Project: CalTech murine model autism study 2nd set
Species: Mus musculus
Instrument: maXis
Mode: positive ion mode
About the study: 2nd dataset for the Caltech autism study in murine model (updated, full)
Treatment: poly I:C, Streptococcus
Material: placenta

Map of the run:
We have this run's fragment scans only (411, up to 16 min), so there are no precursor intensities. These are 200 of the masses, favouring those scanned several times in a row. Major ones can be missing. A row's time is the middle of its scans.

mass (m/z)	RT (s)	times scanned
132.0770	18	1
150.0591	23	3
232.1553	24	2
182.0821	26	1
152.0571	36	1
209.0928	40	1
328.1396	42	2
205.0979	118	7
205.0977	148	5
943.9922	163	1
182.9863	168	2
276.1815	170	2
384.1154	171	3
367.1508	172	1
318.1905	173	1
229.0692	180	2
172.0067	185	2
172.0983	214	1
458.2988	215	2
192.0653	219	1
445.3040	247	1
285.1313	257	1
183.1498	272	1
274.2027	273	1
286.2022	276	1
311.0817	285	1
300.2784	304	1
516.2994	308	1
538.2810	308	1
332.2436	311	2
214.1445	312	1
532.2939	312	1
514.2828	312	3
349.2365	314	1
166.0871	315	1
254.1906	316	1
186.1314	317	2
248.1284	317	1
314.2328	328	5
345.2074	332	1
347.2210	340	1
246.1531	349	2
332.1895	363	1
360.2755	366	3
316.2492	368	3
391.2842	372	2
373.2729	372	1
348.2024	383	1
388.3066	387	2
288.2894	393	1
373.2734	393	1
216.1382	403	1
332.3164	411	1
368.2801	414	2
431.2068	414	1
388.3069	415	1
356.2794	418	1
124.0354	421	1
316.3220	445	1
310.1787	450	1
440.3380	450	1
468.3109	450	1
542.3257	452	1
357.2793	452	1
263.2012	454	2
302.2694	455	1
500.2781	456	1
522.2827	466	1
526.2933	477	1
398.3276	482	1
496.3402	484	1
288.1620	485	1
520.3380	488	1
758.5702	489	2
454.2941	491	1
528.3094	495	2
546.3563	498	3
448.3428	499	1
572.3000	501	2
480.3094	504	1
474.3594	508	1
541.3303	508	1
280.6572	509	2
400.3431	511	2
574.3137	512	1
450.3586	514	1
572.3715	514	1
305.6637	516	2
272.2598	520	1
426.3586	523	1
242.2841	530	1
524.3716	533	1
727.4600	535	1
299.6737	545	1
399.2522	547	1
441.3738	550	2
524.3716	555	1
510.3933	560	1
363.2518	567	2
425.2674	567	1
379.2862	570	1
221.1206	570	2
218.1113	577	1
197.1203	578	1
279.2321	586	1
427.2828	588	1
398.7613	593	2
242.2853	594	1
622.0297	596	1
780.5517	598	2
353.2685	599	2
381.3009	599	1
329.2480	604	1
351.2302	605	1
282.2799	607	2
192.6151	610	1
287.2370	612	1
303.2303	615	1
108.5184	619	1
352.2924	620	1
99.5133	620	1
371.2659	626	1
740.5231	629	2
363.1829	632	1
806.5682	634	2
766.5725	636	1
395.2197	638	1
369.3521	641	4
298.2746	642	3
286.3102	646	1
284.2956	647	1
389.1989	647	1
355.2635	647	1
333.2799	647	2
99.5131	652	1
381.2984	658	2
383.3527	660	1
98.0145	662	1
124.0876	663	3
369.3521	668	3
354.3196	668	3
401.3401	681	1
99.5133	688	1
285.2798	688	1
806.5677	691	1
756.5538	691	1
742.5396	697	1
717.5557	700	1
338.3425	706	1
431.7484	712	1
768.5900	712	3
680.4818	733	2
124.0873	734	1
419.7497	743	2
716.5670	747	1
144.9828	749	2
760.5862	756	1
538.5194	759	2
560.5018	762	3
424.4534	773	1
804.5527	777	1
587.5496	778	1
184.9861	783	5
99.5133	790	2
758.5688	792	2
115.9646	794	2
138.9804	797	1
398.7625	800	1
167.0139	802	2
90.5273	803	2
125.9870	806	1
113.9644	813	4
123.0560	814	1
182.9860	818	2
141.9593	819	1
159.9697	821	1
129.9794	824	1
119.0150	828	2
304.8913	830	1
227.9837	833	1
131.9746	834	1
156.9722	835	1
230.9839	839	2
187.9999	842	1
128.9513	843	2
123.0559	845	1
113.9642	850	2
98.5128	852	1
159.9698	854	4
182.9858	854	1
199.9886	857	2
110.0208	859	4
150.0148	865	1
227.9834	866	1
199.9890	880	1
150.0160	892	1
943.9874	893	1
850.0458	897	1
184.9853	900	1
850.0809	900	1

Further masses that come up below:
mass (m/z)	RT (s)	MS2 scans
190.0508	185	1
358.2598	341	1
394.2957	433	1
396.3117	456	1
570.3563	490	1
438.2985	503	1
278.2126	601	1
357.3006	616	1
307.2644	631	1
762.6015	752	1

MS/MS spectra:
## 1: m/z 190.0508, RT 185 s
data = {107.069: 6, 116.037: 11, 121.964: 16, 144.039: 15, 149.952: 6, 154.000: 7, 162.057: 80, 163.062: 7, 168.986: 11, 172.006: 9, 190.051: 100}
Tentatively Kynurenic acid, O=C(O)c1cc(=O)c2ccccc2[nH]1 (C10H7NO3, [M+H]+). A better scan would help confirm this. Estimated probability 0.67.
Fragment ions: 162.057 C9H8NO2+ (CO lost) | 190.051 C10H8NO3+ (precursor)
Structure candidates for C10H7NO3 [M+H]+, most likely first: Kynurenic acid, O=C(O)c1cc(=O)c2ccccc2[nH]1, p=67% | not listed, p=33%

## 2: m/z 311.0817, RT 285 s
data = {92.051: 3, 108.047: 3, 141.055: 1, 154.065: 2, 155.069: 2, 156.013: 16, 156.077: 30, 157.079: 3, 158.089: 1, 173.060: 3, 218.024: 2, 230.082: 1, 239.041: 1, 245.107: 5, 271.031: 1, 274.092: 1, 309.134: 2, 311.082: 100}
Sulfadimethoxine, COc1cc(NS(=O)(=O)c2ccc(N)cc2)nc(OC)n1 or a close isomer (C12H14N4O4S, [M+H]+). Estimated probability 0.96. Class: Benzene and substituted derivatives.
Fragment ions: 92.051 C6H6N+ | 156.013 C6H6NO2S+ | 156.077 C6H10N3O2+ | 218.024 C6H8N3O4S+ (C6H7N lost) | 239.041 C12H7N4S+ | 311.082 C12H15N4O4S+ (precursor)
Structure candidates for C12H14N4O4S [M+H]+, most likely first: Sulfadimethoxine, COc1cc(NS(=O)(=O)c2ccc(N)cc2)nc(OC)n1, p=38% | sulphamoprine, COc1cc(OC)nc(NS(=O)(=O)c2ccc(N)cc2)n1, p=9% | Sulfadoxine, COc1ncnc(NS(=O)(=O)c2ccc(N)cc2)c1OC, p=5% | not listed, p=48%

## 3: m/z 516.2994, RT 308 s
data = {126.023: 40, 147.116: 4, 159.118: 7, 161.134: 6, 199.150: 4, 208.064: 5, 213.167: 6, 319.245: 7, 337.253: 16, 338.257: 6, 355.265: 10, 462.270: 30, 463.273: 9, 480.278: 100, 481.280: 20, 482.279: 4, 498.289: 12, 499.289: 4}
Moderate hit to taurohyocholic acid, CC(CCC(=O)NCCS(=O)(=O)O)C1CCC2C3C(O)C(O)C4CC(O)CCC4(C)C3CCC12C; C26H45NO7S as [M+H]+. The formula is firmer than the structure. Could also be Taurocholic acid (CC(CCC(O)=NCCS(=O)(=O)O)C1CCC2C3C(O)CC4CC(O)CCC4(C)C3CC(O)C12C). Belongs to Lipids and lipid-like molecules > Steroids and steroid derivatives.
Fragment ions: 126.023 C2H8NO3S+ | 319.245 C24H31+ | 337.253 C24H33O+ | 355.265 C24H35O2+ | 462.270 C26H40NO4S+ (3 H2O lost) | 480.278 C26H42NO5S+ (2 H2O lost) | 498.289 C26H44NO6S+ (H2O lost)

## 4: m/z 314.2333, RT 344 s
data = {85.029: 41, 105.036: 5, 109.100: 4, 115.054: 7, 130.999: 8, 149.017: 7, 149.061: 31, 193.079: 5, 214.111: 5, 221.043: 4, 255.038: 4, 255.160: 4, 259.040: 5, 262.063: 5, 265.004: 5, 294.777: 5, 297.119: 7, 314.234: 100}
acylcarnitine; CAR 10:1; C17H31NO4; [M+H]+.
Fragment ions: 85.029 C4H5O2+ | 149.061 C9H9O2+ | 255.160 C14H23O4+ (C3H9N lost) | 314.234 C17H32NO4+ (precursor)

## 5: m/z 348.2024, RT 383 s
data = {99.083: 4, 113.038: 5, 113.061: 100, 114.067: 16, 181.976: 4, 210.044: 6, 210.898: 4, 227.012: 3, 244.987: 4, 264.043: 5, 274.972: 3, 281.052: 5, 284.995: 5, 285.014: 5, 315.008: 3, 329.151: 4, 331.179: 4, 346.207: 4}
Tentatively Tetraethylene glycol dimethacrylate, C=C(C)C(=O)OCCOCCOCCOCCOC(=O)C(=C)C (C16H26O7, [M+NH4]+). Estimated probability 0.57.
Fragment ions: 113.061 C6H9O2+
Structure candidates for C16H26O7 [M+NH4]+, most likely first: Tetraethylene glycol dimethacrylate, C=C(C)C(=O)OCCOCCOCCOCCOC(=O)C(=C)C, p=57% | not listed, p=43%

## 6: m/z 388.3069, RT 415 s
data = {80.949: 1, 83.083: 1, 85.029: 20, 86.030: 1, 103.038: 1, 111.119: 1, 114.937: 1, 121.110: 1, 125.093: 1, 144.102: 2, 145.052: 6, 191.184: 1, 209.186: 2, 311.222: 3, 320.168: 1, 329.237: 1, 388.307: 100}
[M+H]+ of CAR 14:0;O, C21H41NO5 (rule-based lipid annotation).
Fragment ions: 85.029 C4H5O2+ | 144.102 C7H14NO2+ | 311.222 C18H31O4+ | 388.307 C21H42NO5+ (precursor)

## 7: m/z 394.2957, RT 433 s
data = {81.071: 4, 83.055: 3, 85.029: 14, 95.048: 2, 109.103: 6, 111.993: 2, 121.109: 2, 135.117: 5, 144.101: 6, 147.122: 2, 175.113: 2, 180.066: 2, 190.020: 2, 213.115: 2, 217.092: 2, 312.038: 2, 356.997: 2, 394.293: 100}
Level 3: CAR 16:3 | C23H39NO4 | [M+H]+.
Fragment ions: 81.071 C6H9+ | 85.029 C4H5O2+ | 135.117 C10H15+ | 175.113 C12H15O+ | 180.066 C9H10NO3+ | 213.115 C14H15NO+• | 394.293 C23H40NO4+ (precursor)

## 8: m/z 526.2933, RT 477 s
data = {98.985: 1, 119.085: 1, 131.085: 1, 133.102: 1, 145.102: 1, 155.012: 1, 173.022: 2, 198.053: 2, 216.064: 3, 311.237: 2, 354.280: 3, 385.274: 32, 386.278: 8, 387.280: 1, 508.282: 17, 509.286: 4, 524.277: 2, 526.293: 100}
[M+H]+ of LPE 22:6, C27H44NO7P (rule-based lipid annotation).
Fragment ions: 98.985 H4O4P+ | 131.085 C10H11+ | 173.022 C3H10O6P+ | 198.053 C5H13NO5P+ | 216.064 C5H15NO6P+ | 385.274 C25H37O3+ | 508.282 C27H43NO6P+ (H2O lost) | 526.293 C27H45NO7P+ (precursor)

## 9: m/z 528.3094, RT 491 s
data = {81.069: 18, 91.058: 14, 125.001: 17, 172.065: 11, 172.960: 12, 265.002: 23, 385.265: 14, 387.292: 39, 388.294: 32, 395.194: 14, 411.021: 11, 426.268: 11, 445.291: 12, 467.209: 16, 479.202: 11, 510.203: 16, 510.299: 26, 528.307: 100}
Level 3: LPE 22:5 | C27H46NO7P | [M+H]+. Double-bond position and branching are not determined.
Fragment ions: 387.292 C25H39O3+ | 426.268 C26H36NO4+ | 510.299 C27H45NO6P+ (H2O lost) | 528.307 C27H47NO7P+ (precursor)

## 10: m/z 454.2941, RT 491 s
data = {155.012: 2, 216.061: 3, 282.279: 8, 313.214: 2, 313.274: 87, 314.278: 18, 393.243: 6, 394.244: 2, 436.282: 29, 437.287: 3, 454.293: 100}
Level 3: LPE 16:0 | C21H44NO7P | [M+H]+.
Fragment ions: 282.279 C18H36NO+ | 313.274 C19H37O3+ | 393.243 C19H38O6P+ (C2H7NO lost) | 436.282 C21H43NO6P+ (H2O lost) | 454.293 C21H45NO7P+ (precursor)

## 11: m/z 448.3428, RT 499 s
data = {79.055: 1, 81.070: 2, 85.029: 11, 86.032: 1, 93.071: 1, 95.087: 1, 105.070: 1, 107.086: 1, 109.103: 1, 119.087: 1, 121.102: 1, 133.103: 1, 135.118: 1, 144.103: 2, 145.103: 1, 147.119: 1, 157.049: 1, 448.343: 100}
C27H45NO4, [M+H]+: CAR 20:4 or an isomer (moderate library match). The chain is known only by its carbons and double bonds. Compound class: acylcarnitine.
Fragment ions: 79.055 C6H7+ | 81.070 C6H9+ | 85.029 C4H5O2+ | 93.071 C7H9+ | 95.087 C7H11+ | 105.070 C8H9+ | 107.086 C8H11+ | 119.087 C9H11+ | 121.102 C9H13+ | 133.103 C10H13+ | 135.118 C10H15+ | 144.103 C7H14NO2+ | 145.103 C11H13+ | 157.049 C7H9O4+ | 448.343 C27H46NO4+ (precursor)

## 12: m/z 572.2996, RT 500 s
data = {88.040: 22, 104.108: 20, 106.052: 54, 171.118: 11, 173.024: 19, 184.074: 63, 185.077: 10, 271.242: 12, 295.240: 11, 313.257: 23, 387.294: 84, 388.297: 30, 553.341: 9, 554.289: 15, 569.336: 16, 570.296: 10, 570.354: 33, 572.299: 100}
Tentatively the lipid LPS 22:5 (C28H46NO9P, [M+H]+). Estimated probability 0.55.
Fragment ions: 88.040 C3H6NO2+ | 104.108 C5H14NO+ | 171.118 C13H15+ | 184.074 C5H15NO4P+ | 295.240 C15H36O3P+ | 554.289 C28H45NO8P+ (H2O lost) | 572.299 C28H47NO9P+ (precursor)

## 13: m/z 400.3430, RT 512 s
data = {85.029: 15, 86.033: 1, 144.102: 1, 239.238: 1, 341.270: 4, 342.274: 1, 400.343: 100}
Lipid: CAR 16:0 (C23H45NO4, [M+H]+).
Fragment ions: 85.029 C4H5O2+ | 144.102 C7H14NO2+ | 239.238 C16H31O+ | 341.270 C20H37O4+ (C3H9N lost) | 400.343 C23H46NO4+ (precursor)

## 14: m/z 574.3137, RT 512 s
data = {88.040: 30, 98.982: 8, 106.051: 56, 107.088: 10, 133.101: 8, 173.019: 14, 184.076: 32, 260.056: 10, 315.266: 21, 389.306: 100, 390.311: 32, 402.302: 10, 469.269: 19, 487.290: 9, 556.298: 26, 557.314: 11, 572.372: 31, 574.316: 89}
[M+H]+ of LPS 22:4, C28H48NO9P. Estimated probability 0.91.
Fragment ions: 88.040 C3H6NO2+ | 106.051 C3H8NO3+ | 133.101 C10H13+ | 184.076 C12H10NO+ | 260.056 C13H10NO5+ | 389.306 C25H41O3+ | 402.302 C25H40NO3+ | 557.314 C28H48NO8P+• | 574.316 C28H49NO9P+ (precursor)

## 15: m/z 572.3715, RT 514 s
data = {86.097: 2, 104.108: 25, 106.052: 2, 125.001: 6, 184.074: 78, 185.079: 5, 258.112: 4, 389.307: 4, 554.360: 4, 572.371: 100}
[M+H]+ of LPC 22:4, C30H54NO7P (rule-based lipid annotation).
Fragment ions: 104.108 C5H14NO+ | 125.001 C2H6O4P+ | 184.074 C5H15NO4P+ | 389.307 C25H41O3+ | 572.371 C30H55NO7P+ (precursor)

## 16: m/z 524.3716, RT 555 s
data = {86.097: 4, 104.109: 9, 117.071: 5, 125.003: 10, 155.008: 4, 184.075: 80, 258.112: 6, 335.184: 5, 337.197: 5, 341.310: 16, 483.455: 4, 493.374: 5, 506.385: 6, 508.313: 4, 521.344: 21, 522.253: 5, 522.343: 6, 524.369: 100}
lysophosphatidylcholine; LPC 18:0; C26H54NO7P; [M+H]+.
Fragment ions: 86.097 C5H12N+ | 117.071 C9H9+ | 184.075 C5H15NO4P+ | 341.310 C24H39N+• | 524.369 C26H55NO7P+ (precursor)

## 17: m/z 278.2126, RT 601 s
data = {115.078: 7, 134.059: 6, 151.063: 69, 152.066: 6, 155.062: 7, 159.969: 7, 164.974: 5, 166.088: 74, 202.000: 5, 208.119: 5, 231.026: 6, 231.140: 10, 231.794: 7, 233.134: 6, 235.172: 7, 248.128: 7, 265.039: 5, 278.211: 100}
Likely 2-Ethylhexyl 4-(dimethylamino)benzoate, CCCCC(CC)COC(=O)c1ccc(N(C)C)cc1 (C17H27NO2, [M+H]+). Estimated probability 0.90. Class: Benzene and substituted derivatives. A better scan would help confirm this.
Fragment ions: 151.063 C8H9NO2+• | 166.088 C9H12NO2+ from *OC(=O)c1ccc(N(C)C)cc1 | 235.172 C15H23O2+ (C2H5N lost) | 278.211 C17H28NO2+ (precursor)
Structure candidates for C17H27NO2 [M+H]+, most likely first: 2-Ethylhexyl 4-(dimethylamino)benzoate, CCCCC(CC)COC(=O)c1ccc(N(C)C)cc1, p=90% | not listed, p=10%

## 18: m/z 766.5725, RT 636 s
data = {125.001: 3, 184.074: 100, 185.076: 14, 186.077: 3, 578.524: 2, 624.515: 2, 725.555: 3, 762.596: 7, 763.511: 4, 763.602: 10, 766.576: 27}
[M+H]+ of PC O-36:5, C44H80NO7P (rule-based lipid annotation).
Fragment ions: 184.074 C5H15NO4P+ | 766.576 C44H81NO7P+ (precursor)

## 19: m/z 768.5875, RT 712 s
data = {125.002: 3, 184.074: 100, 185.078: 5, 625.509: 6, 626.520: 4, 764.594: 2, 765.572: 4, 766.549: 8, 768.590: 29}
Lipid: PC O-36:4 (C44H82NO7P, [M+H]+).
Fragment ions: 184.074 C5H15NO4P+ | 768.590 C44H83NO7P+ (precursor)

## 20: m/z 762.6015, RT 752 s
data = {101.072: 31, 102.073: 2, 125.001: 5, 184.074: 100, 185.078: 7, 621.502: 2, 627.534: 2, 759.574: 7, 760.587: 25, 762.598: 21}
PC 34:0, C42H84NO8P, [M+H]+; phosphatidylcholine by its class-specific fragments.
Fragment ions: 125.001 C2H6O4P+ | 184.074 C5H15NO4P+ | 762.598 C42H85NO8P+ (precursor)

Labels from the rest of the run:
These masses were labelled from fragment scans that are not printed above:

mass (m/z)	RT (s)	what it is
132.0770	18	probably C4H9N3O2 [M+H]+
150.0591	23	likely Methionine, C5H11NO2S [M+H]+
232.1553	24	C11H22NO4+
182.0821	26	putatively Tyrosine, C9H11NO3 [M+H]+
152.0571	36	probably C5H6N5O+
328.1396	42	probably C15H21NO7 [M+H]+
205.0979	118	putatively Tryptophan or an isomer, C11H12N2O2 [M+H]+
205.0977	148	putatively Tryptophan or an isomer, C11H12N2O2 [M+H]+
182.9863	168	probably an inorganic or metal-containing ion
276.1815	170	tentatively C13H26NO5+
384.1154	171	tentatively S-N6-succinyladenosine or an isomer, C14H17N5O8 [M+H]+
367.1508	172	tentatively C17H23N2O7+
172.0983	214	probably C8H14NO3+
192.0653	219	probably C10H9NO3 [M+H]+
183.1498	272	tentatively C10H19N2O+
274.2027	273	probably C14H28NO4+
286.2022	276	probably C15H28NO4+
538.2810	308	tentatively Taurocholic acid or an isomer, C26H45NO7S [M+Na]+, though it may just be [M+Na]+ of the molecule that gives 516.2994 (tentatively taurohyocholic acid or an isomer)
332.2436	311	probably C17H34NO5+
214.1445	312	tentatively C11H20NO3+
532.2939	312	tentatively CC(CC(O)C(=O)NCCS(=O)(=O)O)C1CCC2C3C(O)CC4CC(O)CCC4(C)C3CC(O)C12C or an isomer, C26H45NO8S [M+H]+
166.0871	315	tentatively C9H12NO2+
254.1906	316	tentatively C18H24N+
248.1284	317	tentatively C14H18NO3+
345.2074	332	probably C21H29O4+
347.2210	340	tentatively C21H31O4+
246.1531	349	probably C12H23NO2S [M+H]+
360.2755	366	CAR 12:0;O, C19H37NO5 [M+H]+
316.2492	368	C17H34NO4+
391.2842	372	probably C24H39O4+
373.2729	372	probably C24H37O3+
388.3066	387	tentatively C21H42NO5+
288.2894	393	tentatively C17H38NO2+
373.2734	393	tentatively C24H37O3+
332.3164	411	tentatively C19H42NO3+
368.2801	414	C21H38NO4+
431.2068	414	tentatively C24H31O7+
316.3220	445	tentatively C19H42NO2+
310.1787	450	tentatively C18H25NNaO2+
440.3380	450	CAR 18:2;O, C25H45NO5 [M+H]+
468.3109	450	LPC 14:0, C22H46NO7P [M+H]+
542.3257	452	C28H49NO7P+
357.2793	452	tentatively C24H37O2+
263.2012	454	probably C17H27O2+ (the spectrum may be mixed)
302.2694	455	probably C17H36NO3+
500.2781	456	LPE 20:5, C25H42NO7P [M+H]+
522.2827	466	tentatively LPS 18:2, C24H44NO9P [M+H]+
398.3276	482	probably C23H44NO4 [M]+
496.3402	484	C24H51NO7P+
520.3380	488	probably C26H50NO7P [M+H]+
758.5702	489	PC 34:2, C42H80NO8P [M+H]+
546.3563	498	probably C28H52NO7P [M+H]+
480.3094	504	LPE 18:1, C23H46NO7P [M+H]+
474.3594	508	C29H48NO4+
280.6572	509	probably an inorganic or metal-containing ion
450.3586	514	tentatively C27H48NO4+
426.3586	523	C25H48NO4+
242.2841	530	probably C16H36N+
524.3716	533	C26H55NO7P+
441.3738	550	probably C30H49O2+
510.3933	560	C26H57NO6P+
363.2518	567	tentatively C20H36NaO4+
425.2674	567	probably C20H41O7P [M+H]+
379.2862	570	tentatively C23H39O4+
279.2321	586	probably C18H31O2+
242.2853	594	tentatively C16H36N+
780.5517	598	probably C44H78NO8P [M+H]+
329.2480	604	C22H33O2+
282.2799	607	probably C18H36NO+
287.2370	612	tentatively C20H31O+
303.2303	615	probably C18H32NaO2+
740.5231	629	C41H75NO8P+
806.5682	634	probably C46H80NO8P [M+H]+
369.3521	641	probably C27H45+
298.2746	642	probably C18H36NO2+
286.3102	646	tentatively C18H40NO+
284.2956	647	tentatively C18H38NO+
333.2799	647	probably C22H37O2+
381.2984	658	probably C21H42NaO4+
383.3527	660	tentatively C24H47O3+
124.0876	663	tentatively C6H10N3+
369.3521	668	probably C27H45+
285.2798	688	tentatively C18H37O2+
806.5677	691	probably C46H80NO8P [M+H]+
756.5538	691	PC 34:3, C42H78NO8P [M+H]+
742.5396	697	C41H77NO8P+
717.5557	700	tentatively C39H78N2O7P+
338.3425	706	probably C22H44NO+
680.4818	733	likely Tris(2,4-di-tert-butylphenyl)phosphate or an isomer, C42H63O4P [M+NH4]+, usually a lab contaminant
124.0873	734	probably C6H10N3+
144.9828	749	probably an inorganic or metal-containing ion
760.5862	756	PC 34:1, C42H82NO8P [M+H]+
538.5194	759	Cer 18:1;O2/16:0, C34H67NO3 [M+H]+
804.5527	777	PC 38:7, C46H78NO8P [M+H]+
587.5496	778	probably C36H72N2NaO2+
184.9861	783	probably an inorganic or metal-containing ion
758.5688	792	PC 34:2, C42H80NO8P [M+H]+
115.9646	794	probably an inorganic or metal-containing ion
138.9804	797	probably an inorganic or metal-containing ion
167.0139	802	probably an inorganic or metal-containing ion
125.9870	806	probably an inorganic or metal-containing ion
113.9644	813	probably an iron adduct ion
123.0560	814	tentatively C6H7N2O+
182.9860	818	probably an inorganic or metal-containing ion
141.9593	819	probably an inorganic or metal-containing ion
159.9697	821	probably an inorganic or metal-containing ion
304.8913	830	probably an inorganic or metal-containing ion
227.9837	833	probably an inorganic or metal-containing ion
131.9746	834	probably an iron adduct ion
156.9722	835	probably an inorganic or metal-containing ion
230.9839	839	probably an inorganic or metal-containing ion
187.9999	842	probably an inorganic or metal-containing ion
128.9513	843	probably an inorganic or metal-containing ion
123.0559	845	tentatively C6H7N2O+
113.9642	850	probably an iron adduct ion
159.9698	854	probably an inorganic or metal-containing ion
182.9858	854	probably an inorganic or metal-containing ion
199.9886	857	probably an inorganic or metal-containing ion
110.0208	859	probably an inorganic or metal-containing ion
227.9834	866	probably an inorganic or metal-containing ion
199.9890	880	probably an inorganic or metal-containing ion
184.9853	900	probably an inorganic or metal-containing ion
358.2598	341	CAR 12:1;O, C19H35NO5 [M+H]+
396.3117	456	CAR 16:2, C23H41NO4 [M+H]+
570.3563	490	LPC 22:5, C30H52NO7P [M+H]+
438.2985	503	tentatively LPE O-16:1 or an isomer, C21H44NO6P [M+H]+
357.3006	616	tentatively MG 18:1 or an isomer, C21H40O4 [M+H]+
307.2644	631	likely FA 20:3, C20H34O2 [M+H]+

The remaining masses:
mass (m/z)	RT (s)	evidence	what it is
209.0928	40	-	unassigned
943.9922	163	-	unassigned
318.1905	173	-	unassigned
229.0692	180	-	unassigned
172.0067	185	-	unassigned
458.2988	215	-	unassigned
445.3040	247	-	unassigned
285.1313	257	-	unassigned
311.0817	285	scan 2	Sulfadimethoxine or an isomer, C12H14N4O4S [M+H]+, often an added standard
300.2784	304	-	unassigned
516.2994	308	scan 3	tentatively taurohyocholic acid or an isomer, C26H45NO7S [M+H]+
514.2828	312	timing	probably [M+H-H2O]+ of the molecule that gives 532.2939 (C26H45NO8S)
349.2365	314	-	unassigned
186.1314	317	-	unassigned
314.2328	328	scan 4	CAR 10:1, C17H31NO4 [M+H]+
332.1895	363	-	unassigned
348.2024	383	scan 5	tentatively Tetraethylene glycol dimethacrylate, C16H26O7 [M+NH4]+, usually a lab contaminant
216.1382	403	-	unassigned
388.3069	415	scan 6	CAR 14:0;O, C21H41NO5 [M+H]+
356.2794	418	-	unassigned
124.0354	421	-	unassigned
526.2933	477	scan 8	LPE 22:6, C27H44NO7P [M+H]+
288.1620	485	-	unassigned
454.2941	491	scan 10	LPE 16:0, C21H44NO7P [M+H]+
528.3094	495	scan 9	LPE 22:5, C27H46NO7P [M+H]+
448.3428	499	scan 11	tentatively CAR 20:4 or an isomer, C27H45NO4 [M+H]+
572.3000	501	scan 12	tentatively LPS 22:5, C28H46NO9P [M+H]+
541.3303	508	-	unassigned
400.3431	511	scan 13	CAR 16:0, C23H45NO4 [M+H]+
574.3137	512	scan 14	LPS 22:4, C28H48NO9P [M+H]+
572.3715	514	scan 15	LPC 22:4, C30H54NO7P [M+H]+
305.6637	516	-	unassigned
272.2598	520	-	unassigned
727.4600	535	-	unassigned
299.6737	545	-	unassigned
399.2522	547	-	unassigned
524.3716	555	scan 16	LPC 18:0, C26H54NO7P [M+H]+
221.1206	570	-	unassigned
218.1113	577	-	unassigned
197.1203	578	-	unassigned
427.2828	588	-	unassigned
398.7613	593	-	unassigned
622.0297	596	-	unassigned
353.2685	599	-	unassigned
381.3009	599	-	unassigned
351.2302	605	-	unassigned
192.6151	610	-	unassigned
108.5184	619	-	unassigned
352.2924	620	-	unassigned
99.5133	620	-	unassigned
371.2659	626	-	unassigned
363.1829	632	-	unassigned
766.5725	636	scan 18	PC O-36:5, C44H80NO7P [M+H]+
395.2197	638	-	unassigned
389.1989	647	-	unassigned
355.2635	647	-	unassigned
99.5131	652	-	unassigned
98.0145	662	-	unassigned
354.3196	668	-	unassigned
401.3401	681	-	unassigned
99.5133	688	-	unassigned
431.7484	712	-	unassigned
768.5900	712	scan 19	PC O-36:4, C44H82NO7P [M+H]+
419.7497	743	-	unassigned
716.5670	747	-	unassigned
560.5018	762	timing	probably [M+Na]+ of the molecule that gives 538.5194 (Cer 18:1;O2/16:0)
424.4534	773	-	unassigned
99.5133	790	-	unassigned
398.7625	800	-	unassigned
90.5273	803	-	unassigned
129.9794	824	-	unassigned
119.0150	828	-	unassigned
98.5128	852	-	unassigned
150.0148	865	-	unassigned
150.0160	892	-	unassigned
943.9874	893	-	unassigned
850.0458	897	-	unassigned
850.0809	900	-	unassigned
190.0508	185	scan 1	tentatively Kynurenic acid, C10H7NO3 [M+H]+
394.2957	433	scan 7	CAR 16:3, C23H39NO4 [M+H]+
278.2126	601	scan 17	likely 2-Ethylhexyl 4-(dimethylamino)benzoate, C17H27NO2 [M+H]+
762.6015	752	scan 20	PC 34:0, C42H84NO8P [M+H]+

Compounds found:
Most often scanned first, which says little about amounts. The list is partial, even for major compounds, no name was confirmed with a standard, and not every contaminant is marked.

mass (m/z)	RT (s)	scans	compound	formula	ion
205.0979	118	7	putatively Tryptophan or an isomer	C11H12N2O2	[M+H]+
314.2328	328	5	CAR 10:1	C17H31NO4	[M+H]+
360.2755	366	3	CAR 12:0;O	C19H37NO5	[M+H]+
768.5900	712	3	PC O-36:4	C44H82NO7P	[M+H]+
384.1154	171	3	tentatively S-N6-succinyladenosine or an isomer	C14H17N5O8	[M+H]+
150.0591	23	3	likely Methionine	C5H11NO2S	[M+H]+
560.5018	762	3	Cer 18:1;O2/16:0	C34H67NO3	probably [M+Na]+
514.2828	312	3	tentatively CC(CC(O)C(=O)NCCS(=O)(=O)O)C1CCC2C3C(O)CC4CC(O)CCC4(C)C3CC(O)C12C or an isomer	C26H45NO8S	probably [M+H-H2O]+
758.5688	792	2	PC 34:2	C42H80NO8P	[M+H]+
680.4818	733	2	likely Tris(2,4-di-tert-butylphenyl)phosphate or an isomer, usually a lab contaminant	C42H63O4P	[M+NH4]+
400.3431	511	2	CAR 16:0	C23H45NO4	[M+H]+
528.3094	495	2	LPE 22:5	C27H46NO7P	[M+H]+
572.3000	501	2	tentatively LPS 22:5	C28H46NO9P	[M+H]+
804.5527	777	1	PC 38:7	C46H78NO8P	[M+H]+
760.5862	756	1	PC 34:1	C42H82NO8P	[M+H]+
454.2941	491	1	LPE 16:0	C21H44NO7P	[M+H]+
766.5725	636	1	PC O-36:5	C44H80NO7P	[M+H]+
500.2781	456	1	LPE 20:5	C25H42NO7P	[M+H]+
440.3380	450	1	CAR 18:2;O	C25H45NO5	[M+H]+
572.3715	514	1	LPC 22:4	C30H54NO7P	[M+H]+
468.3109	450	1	LPC 14:0	C22H46NO7P	[M+H]+
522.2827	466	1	tentatively LPS 18:2	C24H44NO9P	[M+H]+
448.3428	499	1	tentatively CAR 20:4 or an isomer	C27H45NO4	[M+H]+
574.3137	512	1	LPS 22:4	C28H48NO9P	[M+H]+
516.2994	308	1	tentatively taurohyocholic acid or an isomer	C26H45NO7S	[M+H]+
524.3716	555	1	LPC 18:0	C26H54NO7P	[M+H]+
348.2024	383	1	tentatively Tetraethylene glycol dimethacrylate, usually a lab contaminant	C16H26O7	[M+NH4]+
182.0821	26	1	putatively Tyrosine	C9H11NO3	[M+H]+
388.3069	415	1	CAR 14:0;O	C21H41NO5	[M+H]+
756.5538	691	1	PC 34:3	C42H78NO8P	[M+H]+
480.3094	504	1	LPE 18:1	C23H46NO7P	[M+H]+
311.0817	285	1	Sulfadimethoxine or an isomer, often an added standard	C12H14N4O4S	[M+H]+
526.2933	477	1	LPE 22:6	C27H44NO7P	[M+H]+
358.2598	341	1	CAR 12:1;O	C19H35NO5	[M+H]+
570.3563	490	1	LPC 22:5	C30H52NO7P	[M+H]+
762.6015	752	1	PC 34:0	C42H84NO8P	[M+H]+
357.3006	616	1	tentatively MG 18:1 or an isomer	C21H40O4	[M+H]+
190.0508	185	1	tentatively Kynurenic acid	C10H7NO3	[M+H]+
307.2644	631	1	likely FA 20:3	C20H34O2	[M+H]+
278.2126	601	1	likely 2-Ethylhexyl 4-(dimethylamino)benzoate	C17H27NO2	[M+H]+
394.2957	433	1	CAR 16:3	C23H39NO4	[M+H]+
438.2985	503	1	tentatively LPE O-16:1 or an isomer	C21H44NO6P	[M+H]+
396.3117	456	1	CAR 16:2	C23H41NO4	[M+H]+